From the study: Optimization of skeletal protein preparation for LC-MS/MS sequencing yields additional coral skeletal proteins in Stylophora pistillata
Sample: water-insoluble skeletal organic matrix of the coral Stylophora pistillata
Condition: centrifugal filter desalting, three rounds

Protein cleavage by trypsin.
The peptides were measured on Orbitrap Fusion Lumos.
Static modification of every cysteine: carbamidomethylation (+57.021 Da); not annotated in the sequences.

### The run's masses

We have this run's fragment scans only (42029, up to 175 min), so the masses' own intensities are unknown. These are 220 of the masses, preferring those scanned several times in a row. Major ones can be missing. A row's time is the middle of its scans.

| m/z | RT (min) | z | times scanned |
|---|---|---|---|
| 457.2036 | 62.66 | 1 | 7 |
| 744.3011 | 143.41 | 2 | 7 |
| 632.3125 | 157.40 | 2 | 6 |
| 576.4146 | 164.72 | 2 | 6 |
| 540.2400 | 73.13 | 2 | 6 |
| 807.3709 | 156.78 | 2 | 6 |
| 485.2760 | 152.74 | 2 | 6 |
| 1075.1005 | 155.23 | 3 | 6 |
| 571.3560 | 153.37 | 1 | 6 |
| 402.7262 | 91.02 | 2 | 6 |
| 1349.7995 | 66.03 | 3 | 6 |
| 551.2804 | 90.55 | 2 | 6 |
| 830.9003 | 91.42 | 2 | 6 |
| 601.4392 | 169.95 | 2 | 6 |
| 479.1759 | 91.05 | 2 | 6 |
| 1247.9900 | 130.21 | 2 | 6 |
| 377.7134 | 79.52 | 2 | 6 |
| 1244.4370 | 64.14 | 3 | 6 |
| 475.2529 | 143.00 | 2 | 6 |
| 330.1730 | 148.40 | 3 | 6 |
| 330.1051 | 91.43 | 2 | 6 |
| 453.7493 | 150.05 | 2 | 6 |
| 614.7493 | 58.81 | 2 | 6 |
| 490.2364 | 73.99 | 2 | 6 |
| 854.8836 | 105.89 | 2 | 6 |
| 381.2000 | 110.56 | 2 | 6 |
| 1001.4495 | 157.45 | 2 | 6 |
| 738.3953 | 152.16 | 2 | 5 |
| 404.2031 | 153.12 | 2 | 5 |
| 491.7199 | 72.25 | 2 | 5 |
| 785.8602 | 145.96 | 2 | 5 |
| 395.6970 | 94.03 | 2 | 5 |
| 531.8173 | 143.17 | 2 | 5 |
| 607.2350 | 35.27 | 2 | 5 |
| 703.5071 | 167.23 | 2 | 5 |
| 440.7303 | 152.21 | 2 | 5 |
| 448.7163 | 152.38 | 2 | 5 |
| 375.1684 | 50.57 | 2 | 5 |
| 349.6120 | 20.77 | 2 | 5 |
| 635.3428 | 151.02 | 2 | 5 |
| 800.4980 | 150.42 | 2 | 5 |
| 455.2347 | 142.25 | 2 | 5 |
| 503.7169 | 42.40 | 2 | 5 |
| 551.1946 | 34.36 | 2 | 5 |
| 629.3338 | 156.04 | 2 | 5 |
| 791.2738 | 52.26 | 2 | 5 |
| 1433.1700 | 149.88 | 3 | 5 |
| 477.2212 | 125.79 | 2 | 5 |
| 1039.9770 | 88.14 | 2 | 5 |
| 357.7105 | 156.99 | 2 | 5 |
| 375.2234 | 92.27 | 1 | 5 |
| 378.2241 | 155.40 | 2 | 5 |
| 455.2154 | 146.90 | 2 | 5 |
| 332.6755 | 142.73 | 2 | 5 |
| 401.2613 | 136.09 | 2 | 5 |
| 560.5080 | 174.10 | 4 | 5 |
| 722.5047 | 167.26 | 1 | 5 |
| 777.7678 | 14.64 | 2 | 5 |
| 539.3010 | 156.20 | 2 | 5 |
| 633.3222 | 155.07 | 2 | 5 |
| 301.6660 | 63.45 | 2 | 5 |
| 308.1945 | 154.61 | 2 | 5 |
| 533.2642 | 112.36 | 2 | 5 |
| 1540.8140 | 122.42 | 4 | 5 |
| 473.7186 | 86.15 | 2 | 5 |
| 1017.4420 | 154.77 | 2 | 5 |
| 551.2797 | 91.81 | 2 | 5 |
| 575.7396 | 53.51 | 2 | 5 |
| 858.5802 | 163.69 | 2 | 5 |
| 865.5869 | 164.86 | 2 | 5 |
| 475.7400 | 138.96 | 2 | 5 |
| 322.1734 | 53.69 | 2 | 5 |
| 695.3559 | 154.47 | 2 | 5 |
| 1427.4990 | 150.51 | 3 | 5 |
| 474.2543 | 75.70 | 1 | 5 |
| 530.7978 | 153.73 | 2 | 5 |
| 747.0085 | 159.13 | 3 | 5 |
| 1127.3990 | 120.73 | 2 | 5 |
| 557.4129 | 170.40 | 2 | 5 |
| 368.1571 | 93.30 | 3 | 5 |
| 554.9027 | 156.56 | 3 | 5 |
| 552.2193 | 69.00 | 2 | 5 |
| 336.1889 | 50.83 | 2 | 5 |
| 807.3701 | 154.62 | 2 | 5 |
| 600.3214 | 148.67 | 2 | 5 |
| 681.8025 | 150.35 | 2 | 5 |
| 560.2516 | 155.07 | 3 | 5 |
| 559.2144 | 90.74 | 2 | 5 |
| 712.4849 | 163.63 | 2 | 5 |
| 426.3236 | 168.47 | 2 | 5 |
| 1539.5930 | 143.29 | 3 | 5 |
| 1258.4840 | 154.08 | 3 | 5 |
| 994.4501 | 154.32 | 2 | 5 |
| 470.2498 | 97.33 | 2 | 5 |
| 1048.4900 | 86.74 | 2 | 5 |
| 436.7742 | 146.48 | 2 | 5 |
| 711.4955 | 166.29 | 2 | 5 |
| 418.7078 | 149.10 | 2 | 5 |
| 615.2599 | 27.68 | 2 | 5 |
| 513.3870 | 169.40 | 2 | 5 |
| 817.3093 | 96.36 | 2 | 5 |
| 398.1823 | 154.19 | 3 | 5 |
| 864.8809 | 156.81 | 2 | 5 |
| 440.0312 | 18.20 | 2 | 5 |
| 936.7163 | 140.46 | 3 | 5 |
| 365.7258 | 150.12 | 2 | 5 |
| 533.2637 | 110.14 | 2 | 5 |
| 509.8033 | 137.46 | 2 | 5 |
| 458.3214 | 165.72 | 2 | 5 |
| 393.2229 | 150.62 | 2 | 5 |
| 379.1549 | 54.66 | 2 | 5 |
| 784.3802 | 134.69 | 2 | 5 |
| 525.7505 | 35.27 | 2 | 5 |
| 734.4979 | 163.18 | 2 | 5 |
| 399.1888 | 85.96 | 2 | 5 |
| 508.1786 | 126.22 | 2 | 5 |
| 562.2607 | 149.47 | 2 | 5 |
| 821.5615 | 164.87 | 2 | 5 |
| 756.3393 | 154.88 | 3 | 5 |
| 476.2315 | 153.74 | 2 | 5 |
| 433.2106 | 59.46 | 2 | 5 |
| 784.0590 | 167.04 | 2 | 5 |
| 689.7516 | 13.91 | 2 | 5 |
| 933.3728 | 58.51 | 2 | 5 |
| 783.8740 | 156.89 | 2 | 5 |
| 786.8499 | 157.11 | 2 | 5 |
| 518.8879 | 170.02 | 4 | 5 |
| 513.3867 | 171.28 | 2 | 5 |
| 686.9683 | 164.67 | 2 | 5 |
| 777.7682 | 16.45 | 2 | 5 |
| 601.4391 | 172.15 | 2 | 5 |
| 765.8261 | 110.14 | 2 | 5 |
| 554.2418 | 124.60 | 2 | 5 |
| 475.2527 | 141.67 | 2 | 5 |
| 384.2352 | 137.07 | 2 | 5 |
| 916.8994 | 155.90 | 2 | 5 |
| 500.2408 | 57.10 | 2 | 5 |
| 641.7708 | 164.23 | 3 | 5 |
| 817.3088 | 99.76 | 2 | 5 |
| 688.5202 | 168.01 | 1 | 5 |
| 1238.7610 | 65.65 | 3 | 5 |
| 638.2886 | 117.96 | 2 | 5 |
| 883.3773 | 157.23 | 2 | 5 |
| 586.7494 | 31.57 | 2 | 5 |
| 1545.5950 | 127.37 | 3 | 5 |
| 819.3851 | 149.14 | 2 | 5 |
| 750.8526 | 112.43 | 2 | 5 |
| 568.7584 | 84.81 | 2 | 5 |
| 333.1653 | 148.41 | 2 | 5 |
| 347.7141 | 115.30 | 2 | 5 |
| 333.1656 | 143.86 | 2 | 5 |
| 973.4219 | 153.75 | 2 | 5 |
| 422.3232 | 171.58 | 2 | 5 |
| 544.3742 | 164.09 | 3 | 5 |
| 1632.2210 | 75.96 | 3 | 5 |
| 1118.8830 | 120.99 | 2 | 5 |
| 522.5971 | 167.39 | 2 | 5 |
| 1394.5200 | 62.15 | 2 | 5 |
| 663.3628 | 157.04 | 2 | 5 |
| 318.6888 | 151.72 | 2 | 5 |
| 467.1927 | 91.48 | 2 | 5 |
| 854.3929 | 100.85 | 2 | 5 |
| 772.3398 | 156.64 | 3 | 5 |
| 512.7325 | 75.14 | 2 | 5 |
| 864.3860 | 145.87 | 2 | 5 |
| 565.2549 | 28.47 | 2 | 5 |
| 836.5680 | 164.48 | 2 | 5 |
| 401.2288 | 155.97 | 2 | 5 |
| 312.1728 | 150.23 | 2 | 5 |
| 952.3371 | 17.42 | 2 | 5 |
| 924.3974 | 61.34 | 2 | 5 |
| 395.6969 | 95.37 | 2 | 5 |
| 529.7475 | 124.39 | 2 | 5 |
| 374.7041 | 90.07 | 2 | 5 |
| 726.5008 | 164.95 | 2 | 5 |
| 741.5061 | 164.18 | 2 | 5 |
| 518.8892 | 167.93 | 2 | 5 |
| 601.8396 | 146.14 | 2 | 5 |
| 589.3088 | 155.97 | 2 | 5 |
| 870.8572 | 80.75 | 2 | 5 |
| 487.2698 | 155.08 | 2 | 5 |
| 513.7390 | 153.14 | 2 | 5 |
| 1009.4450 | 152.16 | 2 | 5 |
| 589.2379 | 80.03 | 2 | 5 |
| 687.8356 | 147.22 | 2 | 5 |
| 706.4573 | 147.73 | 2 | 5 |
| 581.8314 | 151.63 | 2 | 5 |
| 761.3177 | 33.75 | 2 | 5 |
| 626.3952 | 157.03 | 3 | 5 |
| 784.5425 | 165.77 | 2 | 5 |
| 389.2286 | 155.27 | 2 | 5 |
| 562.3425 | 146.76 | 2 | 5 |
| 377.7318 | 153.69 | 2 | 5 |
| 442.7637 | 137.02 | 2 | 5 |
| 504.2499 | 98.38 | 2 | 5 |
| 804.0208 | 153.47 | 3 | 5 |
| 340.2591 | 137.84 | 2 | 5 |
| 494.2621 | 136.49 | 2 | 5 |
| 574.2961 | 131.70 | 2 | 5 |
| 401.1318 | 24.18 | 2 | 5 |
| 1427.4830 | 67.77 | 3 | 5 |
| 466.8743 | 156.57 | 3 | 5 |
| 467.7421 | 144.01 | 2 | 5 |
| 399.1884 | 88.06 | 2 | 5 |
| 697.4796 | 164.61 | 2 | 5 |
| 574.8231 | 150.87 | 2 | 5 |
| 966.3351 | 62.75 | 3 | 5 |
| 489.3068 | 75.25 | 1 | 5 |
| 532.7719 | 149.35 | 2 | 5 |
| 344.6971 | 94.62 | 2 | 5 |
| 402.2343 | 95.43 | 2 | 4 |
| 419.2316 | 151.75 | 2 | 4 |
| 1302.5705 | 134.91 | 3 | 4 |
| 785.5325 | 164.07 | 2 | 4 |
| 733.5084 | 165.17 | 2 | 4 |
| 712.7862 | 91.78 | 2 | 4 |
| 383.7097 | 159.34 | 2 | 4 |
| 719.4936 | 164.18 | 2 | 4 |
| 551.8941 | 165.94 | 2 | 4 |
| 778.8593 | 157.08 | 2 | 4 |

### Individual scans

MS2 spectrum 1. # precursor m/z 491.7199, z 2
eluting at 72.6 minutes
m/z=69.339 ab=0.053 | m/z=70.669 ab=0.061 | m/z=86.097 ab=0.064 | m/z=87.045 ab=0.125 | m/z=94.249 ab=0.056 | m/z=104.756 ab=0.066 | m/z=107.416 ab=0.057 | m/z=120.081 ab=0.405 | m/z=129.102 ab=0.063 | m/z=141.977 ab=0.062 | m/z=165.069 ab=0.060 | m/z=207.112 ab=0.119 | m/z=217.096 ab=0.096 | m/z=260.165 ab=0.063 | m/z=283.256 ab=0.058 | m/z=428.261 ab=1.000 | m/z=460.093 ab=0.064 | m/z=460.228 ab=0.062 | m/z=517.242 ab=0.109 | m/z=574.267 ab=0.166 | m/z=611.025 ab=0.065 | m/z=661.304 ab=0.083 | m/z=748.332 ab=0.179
Interpreted peaks: {"120.081": "Imm-F", "207.112": "a(2)", "217.096": "b(2)-H2O", "460.228": "y(6)", "517.242": "y(7)", "574.267": "y(8)", "661.304": "y(9)", "748.332": "y(10)"}
Likeliest peptide: FSSSGGGGGGGR (prob. 90%)

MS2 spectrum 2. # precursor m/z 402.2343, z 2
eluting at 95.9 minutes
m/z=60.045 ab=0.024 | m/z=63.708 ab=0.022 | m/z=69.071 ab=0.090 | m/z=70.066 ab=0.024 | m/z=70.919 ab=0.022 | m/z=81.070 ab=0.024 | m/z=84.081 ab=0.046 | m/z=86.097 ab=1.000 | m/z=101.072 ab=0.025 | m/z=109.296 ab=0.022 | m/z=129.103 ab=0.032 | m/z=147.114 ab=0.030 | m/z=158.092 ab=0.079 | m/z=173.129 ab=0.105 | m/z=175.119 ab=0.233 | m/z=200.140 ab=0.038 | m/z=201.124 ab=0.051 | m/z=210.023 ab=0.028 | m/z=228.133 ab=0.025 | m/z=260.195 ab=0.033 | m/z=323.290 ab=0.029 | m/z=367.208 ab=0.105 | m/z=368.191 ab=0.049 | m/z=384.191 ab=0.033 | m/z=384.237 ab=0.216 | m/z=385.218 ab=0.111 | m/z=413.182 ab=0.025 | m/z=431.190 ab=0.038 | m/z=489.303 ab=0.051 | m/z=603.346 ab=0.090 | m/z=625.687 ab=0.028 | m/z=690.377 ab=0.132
Interpreted peaks: {"60.045": "Imm-S", "84.081": "Imm-K-NH3", "86.097": "Imm-L/I", "101.072": "Imm-Q", "129.103": "y(1)-H2O", "147.114": "y(1)", "173.129": "a(2)", "201.124": "b(2)", "260.195": "y(2)", "431.190": "SNTQ internal", "489.303": "y(4)", "603.346": "y(5)", "690.377": "y(6)"}
Likeliest peptide: ISNTQLK (prob. 98%)

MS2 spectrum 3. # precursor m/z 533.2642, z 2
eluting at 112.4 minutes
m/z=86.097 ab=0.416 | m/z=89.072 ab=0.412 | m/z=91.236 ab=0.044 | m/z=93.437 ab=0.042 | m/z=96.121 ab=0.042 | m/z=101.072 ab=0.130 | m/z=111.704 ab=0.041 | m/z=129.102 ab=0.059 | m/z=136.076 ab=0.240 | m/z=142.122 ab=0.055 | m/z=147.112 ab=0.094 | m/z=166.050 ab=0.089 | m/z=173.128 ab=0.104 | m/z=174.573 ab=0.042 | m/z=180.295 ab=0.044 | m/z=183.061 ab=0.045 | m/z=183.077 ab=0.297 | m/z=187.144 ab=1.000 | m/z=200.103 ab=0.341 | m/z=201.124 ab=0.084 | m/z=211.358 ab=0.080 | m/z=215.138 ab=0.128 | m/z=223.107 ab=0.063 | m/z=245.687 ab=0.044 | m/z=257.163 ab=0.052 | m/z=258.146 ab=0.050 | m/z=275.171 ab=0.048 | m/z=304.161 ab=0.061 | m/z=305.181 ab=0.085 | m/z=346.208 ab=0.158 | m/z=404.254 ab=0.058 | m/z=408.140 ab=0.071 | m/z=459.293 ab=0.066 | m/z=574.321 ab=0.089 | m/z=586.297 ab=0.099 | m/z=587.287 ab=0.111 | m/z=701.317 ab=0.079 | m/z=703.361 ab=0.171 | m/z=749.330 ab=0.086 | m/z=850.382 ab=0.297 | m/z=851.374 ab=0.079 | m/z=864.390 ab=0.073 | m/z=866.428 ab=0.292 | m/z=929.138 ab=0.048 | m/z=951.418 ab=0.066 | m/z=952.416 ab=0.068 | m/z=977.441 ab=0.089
Interpreted peaks: {"86.097": "Imm-L/I", "101.072": "Imm-Q", "129.102": "y(1)-H2O", "136.076": "Imm-Y", "147.112": "y(1)", "183.077": "b(2)-NH3", "200.103": "b(2)", "257.163": "y(2)-H2O", "258.146": "y(2)-NH3", "275.171": "y(2)", "346.208": "y(3)", "408.140": "YED internal", "459.293": "y(4)", "574.321": "y(5)", "703.361": "y(6)", "866.428": "y(7)"}
Likeliest peptide: AQYEDIAQK (prob. 99%)

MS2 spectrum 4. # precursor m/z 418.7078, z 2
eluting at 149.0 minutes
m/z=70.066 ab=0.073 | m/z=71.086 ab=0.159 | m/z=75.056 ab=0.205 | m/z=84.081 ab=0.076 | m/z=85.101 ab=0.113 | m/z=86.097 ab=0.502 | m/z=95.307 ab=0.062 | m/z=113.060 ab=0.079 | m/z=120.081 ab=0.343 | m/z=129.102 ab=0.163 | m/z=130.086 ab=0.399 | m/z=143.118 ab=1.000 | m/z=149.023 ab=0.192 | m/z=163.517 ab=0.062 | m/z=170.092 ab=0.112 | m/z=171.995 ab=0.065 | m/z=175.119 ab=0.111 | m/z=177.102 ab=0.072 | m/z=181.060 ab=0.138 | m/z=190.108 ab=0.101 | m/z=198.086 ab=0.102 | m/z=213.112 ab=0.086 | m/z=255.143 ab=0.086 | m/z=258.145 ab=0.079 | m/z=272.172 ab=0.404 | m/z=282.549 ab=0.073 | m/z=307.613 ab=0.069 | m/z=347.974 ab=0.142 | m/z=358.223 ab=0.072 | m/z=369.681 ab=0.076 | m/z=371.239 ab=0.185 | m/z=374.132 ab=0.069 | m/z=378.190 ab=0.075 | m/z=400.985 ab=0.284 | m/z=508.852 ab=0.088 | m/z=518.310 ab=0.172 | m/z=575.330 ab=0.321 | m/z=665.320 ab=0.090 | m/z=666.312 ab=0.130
Interpreted peaks: {"70.066": "Imm-P", "120.081": "Imm-F", "175.119": "y(1)", "198.086": "b(2)-CH4SO", "255.143": "y(2)-NH3", "272.172": "y(2)", "371.239": "y(3)", "518.310": "y(4)", "575.330": "y(5)"}
Likeliest peptide: NM(+15.99)GFVPR (prob. 99%)

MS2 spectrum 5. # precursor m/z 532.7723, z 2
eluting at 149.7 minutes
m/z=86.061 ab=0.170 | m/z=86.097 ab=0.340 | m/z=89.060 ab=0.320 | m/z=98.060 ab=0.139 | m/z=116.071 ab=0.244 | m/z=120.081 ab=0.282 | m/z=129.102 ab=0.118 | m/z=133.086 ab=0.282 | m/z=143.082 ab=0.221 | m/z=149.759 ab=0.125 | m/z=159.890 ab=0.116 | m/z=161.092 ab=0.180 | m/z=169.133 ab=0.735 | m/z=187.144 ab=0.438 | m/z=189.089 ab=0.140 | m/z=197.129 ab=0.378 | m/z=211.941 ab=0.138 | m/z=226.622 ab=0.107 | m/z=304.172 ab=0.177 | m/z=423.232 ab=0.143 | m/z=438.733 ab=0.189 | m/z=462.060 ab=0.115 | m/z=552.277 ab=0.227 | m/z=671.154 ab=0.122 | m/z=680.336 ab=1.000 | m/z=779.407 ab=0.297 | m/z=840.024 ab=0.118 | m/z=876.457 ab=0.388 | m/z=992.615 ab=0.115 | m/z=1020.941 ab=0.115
Interpreted peaks: {"120.081": "Imm-F", "161.092": "a(2)", "189.089": "b(2)", "423.232": "y(3)", "438.733": "y(7)²⁺", "552.277": "y(4)", "680.336": "y(5)", "779.407": "y(6)", "876.457": "y(7)"}
Likeliest peptide: STPVQETFR (prob. 99%)

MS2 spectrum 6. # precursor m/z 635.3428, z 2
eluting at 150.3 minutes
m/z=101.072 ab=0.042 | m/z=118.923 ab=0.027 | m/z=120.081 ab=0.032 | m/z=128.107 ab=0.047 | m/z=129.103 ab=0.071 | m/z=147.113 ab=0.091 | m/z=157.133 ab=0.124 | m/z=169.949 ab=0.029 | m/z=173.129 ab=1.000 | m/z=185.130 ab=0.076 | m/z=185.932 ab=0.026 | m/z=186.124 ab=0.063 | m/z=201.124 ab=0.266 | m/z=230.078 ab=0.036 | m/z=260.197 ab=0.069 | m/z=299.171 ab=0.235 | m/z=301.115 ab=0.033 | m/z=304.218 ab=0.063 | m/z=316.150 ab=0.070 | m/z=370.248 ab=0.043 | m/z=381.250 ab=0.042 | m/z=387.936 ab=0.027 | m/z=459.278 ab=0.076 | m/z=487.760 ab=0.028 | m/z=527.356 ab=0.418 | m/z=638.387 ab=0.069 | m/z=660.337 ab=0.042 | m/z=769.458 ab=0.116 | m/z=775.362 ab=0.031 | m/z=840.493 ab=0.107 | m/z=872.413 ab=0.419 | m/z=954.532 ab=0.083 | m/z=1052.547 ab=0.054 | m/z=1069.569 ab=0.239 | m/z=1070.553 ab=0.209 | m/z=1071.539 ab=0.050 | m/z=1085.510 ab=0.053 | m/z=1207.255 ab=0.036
Interpreted peaks: {"101.072": "Imm-Q", "129.103": "y(1)-H2O", "147.113": "y(1)", "173.129": "a(2)", "201.124": "b(2)", "230.078": "DN internal", "260.197": "y(2)", "301.115": "DNA internal", "316.150": "b(3)", "381.250": "PGLL internal", "527.356": "y(5)", "638.387": "y(6)-NH3", "769.458": "y(7)", "840.493": "y(8)", "954.532": "y(9)", "1052.547": "y(10)-NH3", "1069.569": "y(10)"}
Likeliest peptide: TVDNANQPGLLK (prob. 99%)

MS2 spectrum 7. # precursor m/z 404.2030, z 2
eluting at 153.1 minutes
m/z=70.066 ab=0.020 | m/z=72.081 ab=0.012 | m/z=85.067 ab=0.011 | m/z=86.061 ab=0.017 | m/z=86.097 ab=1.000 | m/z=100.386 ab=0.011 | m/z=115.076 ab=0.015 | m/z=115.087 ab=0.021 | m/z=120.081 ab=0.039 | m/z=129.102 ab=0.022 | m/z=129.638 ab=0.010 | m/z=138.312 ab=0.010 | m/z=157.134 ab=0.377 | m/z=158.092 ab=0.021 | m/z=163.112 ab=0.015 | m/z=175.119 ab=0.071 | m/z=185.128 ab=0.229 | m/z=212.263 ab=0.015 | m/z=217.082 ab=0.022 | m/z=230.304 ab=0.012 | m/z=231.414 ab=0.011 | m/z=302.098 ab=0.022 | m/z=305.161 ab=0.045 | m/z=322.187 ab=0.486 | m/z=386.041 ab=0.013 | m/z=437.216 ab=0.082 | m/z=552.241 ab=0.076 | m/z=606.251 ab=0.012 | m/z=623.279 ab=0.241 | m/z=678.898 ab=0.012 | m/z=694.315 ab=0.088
Interpreted peaks: {"86.097": "Imm-L/I", "120.081": "Imm-F", "157.134": "a(2)", "158.092": "y(1)-NH3", "175.119": "y(1)", "185.128": "b(2)", "302.098": "ADD internal", "305.161": "y(2)-NH3", "322.187": "y(2)", "437.216": "y(3)", "552.241": "y(4)", "606.251": "y(5)-NH3", "623.279": "y(5)", "694.315": "y(6)"}
Likeliest peptide: LAADDFR (prob. 99%)

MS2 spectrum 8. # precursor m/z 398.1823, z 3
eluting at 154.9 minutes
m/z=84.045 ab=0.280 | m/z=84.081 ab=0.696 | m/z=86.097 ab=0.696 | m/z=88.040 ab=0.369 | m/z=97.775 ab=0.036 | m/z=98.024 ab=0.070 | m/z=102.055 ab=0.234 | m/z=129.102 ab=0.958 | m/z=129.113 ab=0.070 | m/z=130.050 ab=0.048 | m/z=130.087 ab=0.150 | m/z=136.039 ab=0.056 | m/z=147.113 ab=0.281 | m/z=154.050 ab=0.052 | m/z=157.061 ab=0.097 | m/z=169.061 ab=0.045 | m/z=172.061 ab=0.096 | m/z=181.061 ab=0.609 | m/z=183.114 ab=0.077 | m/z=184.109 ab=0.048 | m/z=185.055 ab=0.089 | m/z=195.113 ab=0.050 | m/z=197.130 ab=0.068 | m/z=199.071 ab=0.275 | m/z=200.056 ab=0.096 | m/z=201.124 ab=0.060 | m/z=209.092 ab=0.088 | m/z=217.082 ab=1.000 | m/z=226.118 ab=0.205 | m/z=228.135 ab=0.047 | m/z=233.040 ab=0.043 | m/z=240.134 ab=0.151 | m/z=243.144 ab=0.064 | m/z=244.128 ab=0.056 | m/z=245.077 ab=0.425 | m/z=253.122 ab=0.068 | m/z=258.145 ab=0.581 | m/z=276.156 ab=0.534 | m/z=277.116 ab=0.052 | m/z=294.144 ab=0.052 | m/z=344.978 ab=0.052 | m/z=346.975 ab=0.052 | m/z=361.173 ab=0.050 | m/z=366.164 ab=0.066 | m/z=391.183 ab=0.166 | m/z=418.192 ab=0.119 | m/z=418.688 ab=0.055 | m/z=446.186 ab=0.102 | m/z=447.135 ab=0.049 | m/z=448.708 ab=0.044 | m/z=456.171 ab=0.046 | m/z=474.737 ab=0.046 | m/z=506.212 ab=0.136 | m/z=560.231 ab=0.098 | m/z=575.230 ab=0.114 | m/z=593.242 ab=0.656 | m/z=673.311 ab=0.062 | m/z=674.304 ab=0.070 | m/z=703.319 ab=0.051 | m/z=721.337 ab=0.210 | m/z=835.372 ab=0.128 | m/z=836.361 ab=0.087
Interpreted peaks: {"84.045": "Imm-E-H2O", "84.081": "Imm-K-NH3", "86.097": "Imm-L/I", "88.040": "a(1)", "102.055": "Imm-E", "129.102": "y(1)-H2O", "130.087": "y(1)-NH3", "147.113": "y(1)", "217.082": "a(2)", "228.135": "LN internal", "243.144": "NK internal", "245.077": "b(2)", "258.145": "y(2)-H2O", "276.156": "y(2)", "361.173": "y(6)²⁺", "391.183": "y(3)", "418.192": "y(7)²⁺", "446.186": "KSDD internal", "447.135": "SDDE internal", "474.737": "y(8)²⁺", "506.212": "y(4)", "575.230": "y(5)-H2O", "593.242": "y(5)", "703.319": "y(6)-H2O", "721.337": "y(6)", "835.372": "y(7)"}
Likeliest peptide: DELNKSDDEK (prob. 99%)

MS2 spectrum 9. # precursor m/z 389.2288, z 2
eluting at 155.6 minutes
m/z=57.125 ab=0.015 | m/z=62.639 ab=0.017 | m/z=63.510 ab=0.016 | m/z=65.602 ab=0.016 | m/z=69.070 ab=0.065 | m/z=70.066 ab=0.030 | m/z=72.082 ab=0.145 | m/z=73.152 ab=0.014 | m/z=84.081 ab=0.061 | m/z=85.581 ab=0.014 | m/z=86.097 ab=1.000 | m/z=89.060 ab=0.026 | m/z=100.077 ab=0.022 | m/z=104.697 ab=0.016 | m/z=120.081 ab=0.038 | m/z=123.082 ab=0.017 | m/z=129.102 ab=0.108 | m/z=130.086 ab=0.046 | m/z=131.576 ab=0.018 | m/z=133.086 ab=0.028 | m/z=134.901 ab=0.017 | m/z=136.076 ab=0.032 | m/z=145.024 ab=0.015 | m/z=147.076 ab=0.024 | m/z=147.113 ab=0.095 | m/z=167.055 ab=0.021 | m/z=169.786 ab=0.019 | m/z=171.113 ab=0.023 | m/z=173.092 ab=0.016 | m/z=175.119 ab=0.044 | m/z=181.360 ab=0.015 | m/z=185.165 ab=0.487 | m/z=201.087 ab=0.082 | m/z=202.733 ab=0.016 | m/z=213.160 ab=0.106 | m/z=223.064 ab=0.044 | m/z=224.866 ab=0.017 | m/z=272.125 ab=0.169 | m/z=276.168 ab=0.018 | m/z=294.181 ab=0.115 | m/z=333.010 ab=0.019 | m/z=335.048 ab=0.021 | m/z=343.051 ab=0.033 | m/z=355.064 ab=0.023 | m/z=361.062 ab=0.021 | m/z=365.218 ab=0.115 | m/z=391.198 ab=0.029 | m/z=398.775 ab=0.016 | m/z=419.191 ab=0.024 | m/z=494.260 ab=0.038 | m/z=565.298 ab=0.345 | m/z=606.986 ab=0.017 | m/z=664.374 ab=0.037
Interpreted peaks: {"72.082": "Imm-V", "84.081": "Imm-K-NH3", "86.097": "Imm-L/I", "120.081": "Imm-F", "129.102": "y(1)-H2O", "130.086": "y(1)-NH3", "147.113": "y(1)", "171.113": "VA internal", "173.092": "AE-CO internal", "185.165": "a(2)", "201.087": "AE internal", "213.160": "b(2)", "272.125": "AEA internal", "294.181": "y(2)", "365.218": "y(3)", "419.191": "AEAF internal", "494.260": "y(4)", "565.298": "y(5)"}
Likeliest peptide: IVAEAFK (prob. 90%); LGIEAFK (prob. 5%)
More than one peptide fits the precursor and some of the fragments.

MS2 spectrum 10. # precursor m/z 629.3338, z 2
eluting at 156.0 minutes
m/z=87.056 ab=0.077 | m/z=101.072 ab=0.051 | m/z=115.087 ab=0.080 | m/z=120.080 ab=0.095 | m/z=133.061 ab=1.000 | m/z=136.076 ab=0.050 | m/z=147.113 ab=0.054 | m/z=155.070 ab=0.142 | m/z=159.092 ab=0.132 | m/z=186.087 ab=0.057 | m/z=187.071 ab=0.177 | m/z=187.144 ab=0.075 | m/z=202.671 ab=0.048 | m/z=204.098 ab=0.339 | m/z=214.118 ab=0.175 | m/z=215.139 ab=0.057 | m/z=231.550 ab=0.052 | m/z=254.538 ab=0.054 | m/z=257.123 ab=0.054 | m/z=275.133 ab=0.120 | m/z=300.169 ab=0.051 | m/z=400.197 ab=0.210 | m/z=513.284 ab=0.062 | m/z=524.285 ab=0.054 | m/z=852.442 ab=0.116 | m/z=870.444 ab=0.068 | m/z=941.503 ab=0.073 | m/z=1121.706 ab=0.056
Interpreted peaks: {"87.056": "Imm-N", "101.072": "Imm-Q", "133.061": "y(1)", "159.092": "Imm-W", "186.087": "y(2)-H2O", "187.071": "y(2)-NH3", "187.144": "TI-CO internal", "204.098": "y(2)", "214.118": "b(2)", "215.139": "TI internal", "257.123": "y(3)-H2O", "275.133": "y(3)", "300.169": "WI internal", "400.197": "b(3)", "513.284": "b(4)", "852.442": "b(7)-H2O", "870.444": "b(7)"}
Likeliest peptide: VNWIQQTIAAN (prob. 99%)

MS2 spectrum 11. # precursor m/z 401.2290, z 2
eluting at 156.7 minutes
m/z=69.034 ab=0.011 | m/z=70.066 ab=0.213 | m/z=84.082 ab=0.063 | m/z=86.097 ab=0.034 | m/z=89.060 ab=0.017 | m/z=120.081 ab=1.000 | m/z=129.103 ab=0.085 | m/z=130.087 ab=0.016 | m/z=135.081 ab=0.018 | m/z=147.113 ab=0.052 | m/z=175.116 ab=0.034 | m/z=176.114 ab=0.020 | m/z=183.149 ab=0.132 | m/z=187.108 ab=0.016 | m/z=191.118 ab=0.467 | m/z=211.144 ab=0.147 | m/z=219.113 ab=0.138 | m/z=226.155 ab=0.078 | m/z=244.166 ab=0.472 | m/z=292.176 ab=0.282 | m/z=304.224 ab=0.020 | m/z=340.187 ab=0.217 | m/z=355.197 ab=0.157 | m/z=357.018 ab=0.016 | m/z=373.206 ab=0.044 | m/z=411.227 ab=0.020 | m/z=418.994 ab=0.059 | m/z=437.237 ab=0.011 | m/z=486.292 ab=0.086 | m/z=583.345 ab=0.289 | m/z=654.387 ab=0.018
Interpreted peaks: {"70.066": "Imm-P", "84.082": "Imm-K-NH3", "86.097": "Imm-L/I", "120.081": "Imm-F", "129.103": "y(1)-H2O", "130.087": "y(1)-NH3", "147.113": "y(1)", "183.149": "PL-CO internal", "191.118": "a(2)", "211.144": "PL internal", "219.113": "b(2)", "226.155": "y(2)-H2O", "244.166": "y(2)", "292.176": "y(5)²⁺", "340.187": "PLE internal", "355.197": "y(3)-H2O", "373.206": "y(3)", "411.227": "APLE internal", "437.237": "PLEP internal", "486.292": "y(4)", "583.345": "y(5)", "654.387": "y(6)"}
Likeliest peptide: FAPLEPK (prob. 99%)

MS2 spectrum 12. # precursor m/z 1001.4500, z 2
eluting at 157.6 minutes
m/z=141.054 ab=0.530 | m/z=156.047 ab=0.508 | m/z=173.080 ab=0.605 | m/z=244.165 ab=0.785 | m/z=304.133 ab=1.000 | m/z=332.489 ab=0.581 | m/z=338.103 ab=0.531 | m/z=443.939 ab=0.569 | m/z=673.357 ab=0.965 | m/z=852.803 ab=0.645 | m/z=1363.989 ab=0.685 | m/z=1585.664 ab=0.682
Interpreted peaks: {"244.165": "y(2)", "304.133": "b(3)", "673.357": "y(6)", "1585.664": "y(14)"}
Likeliest peptide: GVM(+15.99)IDGDEYTTMPQGFPK (prob. 60%)

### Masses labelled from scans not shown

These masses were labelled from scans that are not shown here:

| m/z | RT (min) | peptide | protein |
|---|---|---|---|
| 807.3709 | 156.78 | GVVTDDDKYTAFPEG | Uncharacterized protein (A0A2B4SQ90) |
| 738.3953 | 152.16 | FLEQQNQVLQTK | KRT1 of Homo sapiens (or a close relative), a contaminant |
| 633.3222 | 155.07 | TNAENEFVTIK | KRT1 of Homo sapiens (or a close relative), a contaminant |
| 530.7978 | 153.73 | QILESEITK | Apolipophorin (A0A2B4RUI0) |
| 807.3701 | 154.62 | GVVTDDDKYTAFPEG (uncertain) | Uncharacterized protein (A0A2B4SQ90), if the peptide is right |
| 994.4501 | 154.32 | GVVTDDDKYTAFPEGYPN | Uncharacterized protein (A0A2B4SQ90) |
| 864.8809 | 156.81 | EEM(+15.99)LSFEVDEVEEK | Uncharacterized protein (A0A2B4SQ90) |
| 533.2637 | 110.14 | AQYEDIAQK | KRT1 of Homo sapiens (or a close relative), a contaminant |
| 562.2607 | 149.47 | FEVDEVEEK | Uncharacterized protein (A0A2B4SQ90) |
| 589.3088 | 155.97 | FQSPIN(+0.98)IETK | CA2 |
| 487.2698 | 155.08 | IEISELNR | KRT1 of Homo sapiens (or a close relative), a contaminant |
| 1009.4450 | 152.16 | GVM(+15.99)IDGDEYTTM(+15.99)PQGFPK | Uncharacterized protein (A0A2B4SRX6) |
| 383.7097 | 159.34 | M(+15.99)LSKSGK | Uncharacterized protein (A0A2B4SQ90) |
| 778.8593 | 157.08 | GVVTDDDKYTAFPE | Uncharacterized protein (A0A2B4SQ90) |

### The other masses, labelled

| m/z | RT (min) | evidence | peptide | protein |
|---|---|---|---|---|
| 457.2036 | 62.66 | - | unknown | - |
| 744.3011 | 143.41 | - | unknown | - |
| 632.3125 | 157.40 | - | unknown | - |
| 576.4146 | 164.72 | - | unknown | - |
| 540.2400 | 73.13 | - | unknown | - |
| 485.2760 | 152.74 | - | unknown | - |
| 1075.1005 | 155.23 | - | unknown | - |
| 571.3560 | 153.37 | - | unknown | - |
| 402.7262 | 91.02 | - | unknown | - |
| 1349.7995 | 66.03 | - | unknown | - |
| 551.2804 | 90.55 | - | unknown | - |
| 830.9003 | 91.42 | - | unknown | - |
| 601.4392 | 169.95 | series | probably an ethoxylated polymer, one of a series with steps of C2H4O | - |
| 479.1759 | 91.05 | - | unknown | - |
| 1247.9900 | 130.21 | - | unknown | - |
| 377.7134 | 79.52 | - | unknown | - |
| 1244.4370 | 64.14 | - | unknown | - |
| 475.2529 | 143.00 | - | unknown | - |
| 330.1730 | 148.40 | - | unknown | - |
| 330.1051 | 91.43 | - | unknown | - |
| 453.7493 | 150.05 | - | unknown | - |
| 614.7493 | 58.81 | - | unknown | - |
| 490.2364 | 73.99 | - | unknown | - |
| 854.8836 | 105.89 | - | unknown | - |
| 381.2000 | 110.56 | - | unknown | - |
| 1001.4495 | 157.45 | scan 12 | GVM(+15.99)IDGDEYTTMPQGFPK (uncertain) | Uncharacterized protein (A0A2B4SRX6), if the peptide is right |
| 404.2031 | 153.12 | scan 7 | LAADDFR | KRT10 of Homo sapiens (or a close relative), a contaminant |
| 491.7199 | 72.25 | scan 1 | FSSSGGGGGGGR | KRT9 of Homo sapiens (or a close relative), a contaminant |
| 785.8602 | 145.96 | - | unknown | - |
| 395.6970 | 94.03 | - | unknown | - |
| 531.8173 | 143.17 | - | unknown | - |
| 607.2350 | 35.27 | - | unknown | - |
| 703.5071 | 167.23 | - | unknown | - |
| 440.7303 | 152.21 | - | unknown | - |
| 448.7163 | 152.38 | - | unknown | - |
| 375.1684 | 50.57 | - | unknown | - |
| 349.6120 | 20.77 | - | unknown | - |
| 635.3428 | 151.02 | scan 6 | TVDNANQPGLLK | CUB domain-containing protein (A0A2B4SXD0) |
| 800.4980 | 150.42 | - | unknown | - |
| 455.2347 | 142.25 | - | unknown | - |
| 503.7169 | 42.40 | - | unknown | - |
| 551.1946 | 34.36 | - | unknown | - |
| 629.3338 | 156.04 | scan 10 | VNWIQQTIAAN | Trypsin (P00761) of Sus scrofa, a contaminant |
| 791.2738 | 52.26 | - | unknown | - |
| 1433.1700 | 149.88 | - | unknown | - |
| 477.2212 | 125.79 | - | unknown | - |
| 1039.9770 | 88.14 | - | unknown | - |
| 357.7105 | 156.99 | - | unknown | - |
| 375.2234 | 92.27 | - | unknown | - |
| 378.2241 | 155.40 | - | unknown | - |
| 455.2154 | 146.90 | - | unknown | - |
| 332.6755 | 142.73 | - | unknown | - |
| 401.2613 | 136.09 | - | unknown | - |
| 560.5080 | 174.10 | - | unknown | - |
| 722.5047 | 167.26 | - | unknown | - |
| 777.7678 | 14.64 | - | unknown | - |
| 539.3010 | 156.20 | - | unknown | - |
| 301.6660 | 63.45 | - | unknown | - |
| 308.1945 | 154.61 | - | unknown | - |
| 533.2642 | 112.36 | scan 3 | AQYEDIAQK | KRT1 of Homo sapiens (or a close relative), a contaminant |
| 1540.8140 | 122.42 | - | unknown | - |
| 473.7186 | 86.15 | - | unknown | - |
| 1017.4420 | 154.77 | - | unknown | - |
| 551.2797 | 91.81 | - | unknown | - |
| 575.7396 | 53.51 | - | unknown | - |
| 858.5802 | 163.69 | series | probably an ethoxylated polymer, one of a series with steps of C2H4O | - |
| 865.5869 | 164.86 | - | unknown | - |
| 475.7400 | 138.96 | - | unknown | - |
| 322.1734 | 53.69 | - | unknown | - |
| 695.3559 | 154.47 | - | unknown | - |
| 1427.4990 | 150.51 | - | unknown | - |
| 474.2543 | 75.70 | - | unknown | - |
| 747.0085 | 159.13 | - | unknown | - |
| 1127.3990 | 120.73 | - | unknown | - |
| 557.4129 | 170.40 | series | probably an ethoxylated polymer, one of a series with steps of C2H4O | - |
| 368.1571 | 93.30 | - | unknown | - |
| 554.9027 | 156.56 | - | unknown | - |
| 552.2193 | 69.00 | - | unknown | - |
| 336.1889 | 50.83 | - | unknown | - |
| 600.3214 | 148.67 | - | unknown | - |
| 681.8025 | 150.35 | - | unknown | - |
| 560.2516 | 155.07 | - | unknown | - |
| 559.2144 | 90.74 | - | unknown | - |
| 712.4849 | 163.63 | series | probably an ethoxylated polymer, one of a series with steps of C2H4O | - |
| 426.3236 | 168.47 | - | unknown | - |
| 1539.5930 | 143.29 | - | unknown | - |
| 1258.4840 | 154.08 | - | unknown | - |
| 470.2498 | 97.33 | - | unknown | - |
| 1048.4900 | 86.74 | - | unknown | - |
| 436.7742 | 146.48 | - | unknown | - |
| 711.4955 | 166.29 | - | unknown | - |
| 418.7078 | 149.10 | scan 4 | NM(+15.99)GFVPR | Apolipophorin (A0A2B4RUI0) |
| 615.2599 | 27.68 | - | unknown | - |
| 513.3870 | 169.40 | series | probably an ethoxylated polymer, one of a series with steps of C2H4O | - |
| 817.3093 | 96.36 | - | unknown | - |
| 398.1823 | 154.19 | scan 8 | DELNKSDDEK | Uncharacterized protein (A0A2B4SQ90) |
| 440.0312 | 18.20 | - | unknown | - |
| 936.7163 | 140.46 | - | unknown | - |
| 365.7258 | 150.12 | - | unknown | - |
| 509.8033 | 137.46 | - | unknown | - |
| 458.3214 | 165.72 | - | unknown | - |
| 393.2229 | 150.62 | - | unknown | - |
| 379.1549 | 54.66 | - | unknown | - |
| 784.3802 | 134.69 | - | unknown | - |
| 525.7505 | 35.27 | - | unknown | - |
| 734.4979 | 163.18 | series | probably an ethoxylated polymer, one of a series with steps of C2H4O | - |
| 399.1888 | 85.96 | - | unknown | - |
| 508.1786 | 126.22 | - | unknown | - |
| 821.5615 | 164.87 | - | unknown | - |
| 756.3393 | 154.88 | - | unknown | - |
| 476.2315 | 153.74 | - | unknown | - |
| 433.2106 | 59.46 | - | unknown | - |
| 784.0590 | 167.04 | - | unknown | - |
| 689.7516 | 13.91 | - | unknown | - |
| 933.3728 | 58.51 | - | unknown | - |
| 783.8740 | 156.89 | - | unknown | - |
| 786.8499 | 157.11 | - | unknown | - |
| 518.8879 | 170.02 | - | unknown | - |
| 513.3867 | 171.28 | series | probably an ethoxylated polymer, one of a series with steps of C2H4O | - |
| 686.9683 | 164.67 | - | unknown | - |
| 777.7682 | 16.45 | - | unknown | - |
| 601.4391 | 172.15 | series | probably an ethoxylated polymer, one of a series with steps of C2H4O | - |
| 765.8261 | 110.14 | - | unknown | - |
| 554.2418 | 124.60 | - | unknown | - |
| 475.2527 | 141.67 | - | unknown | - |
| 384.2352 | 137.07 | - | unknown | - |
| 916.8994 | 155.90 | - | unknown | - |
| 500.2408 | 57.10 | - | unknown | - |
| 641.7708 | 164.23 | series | probably an ethoxylated polymer, one of a series with steps of C2H4O | - |
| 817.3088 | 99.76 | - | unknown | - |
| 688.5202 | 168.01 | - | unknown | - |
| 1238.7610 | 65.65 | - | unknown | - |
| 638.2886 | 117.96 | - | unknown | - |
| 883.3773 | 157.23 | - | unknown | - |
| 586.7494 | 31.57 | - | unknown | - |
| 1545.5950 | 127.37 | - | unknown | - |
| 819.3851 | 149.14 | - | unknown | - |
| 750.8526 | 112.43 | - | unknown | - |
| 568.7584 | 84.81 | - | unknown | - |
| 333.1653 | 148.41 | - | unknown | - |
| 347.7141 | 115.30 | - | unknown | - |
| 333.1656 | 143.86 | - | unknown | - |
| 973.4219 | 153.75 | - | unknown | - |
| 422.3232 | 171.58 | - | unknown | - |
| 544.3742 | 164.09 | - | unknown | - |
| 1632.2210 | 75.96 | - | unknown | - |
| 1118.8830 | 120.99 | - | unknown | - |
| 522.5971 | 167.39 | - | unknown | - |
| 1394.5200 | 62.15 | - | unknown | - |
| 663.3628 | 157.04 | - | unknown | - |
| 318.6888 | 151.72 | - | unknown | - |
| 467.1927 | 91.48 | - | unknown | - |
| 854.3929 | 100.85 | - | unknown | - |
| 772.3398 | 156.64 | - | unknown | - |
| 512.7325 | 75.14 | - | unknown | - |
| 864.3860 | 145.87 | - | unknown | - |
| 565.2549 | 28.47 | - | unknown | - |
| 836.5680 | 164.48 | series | probably an ethoxylated polymer, one of a series with steps of C2H4O | - |
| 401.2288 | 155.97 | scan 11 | FAPLEPK | HMCN1 |
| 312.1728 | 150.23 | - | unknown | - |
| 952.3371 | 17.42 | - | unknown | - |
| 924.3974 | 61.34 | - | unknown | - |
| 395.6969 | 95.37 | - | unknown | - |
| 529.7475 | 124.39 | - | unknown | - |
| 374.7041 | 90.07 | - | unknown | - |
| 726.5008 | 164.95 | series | probably an ethoxylated polymer, one of a series with steps of C2H4O | - |
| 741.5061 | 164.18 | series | probably an ethoxylated polymer, one of a series with steps of C2H4O | - |
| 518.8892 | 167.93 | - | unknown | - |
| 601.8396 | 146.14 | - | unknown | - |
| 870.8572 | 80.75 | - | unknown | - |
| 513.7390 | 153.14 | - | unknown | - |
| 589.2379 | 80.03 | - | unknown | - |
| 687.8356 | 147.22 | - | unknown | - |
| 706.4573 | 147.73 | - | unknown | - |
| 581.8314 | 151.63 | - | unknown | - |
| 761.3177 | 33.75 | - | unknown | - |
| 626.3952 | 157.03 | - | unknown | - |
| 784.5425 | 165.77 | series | probably an ethoxylated polymer, one of a series with steps of C2H4O | - |
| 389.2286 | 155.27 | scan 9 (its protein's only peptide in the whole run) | IVAEAFK | MMP13 (rests on one peptide) |
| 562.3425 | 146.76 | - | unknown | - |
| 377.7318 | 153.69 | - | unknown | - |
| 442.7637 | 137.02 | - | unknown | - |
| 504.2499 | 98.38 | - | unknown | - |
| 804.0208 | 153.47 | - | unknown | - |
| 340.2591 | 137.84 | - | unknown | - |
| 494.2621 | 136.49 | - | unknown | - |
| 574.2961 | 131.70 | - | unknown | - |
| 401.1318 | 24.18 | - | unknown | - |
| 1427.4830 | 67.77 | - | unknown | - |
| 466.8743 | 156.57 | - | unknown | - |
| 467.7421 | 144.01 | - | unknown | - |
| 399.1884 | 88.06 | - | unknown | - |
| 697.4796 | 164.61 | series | probably an ethoxylated polymer, one of a series with steps of C2H4O | - |
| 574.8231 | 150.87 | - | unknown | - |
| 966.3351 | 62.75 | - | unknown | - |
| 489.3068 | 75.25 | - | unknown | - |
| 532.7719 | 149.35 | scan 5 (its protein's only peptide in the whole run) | STPVQETFR | TMPRSS9 (rests on one peptide) |
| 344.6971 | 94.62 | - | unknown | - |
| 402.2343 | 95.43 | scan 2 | ISNTQLK | CA2 |
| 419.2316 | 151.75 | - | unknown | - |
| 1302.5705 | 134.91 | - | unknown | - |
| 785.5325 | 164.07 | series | probably an ethoxylated polymer, one of a series with steps of C2H4O | - |
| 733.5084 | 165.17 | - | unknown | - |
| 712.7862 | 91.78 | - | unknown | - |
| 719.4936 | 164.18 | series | probably an ethoxylated polymer, one of a series with steps of C2H4O | - |
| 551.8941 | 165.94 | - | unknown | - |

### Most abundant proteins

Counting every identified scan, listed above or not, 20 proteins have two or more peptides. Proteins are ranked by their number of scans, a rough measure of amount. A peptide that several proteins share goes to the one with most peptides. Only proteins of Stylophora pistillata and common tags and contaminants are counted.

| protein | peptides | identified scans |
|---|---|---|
| Uncharacterized protein (AWC38_SpisGene4534, A0A2B4SQ90) | 32 | 461 |
| Trypsin (P00761, Sus scrofa), a common contaminant | 12 | 257 |
| Uncharacterized protein (AWC38_SpisGene13927, A0A2B4RVF2) | 9 | 253 |
| Uncharacterized protein (AWC38_SpisGene3547, A0A2B4SRX6) | 7 | 143 |
| Keratin, type I cytoskeletal 10 (KRT10, P13645, Homo sapiens), a common contaminant | 8 | 80 |
| Keratin, type II cytoskeletal 1 (KRT1, P04264, Homo sapiens), a common contaminant | 11 | 72 |
| Apolipophorin (2, A0A2B4RUI0) | 11 | 60 |
| carbonic anhydrase (CA2, C0IX24) | 8 | 47 |
| Hemicentin-1 (HMCN1, A0A2B4SKM3) | 7 | 41 |
| CUB domain-containing protein (AWC38_SpisGene1633, A0A2B4SXD0) | 2 | 33 |
| Keratin, type I cytoskeletal 9 (KRT9, P35527, Homo sapiens), a common contaminant | 5 | 15 |
| Keratin, type II cytoskeletal 2 epidermal (KRT2, P35908, Homo sapiens), a common contaminant | 4 | 15 |
| Hephaestin (HEPH, A0A2B4SD74) | 2 | 14 |
| Galaxin-like repeats domain-containing protein (AWC38_SpisGene11963, A0A2B4S4I5) | 3 | 13 |
| Matrilin-3 (MATN3, A0A2B4SV97) | 8 | 10 |
| Zona pellucida-like protein (M1SUP2) | 2 | 7 |
| Vitellogenin (AWC38_SpisGene2954, A0A2B4SSW5) | 3 | 3 |
| Actin (ACT, Q6UUX0) | 2 | 2 |
| Mucin-4 (MUC4, A0A2B4RR96) | 2 | 2 |
| Major yolk protein (2, A0A2B4SFK3) | 2 | 2 |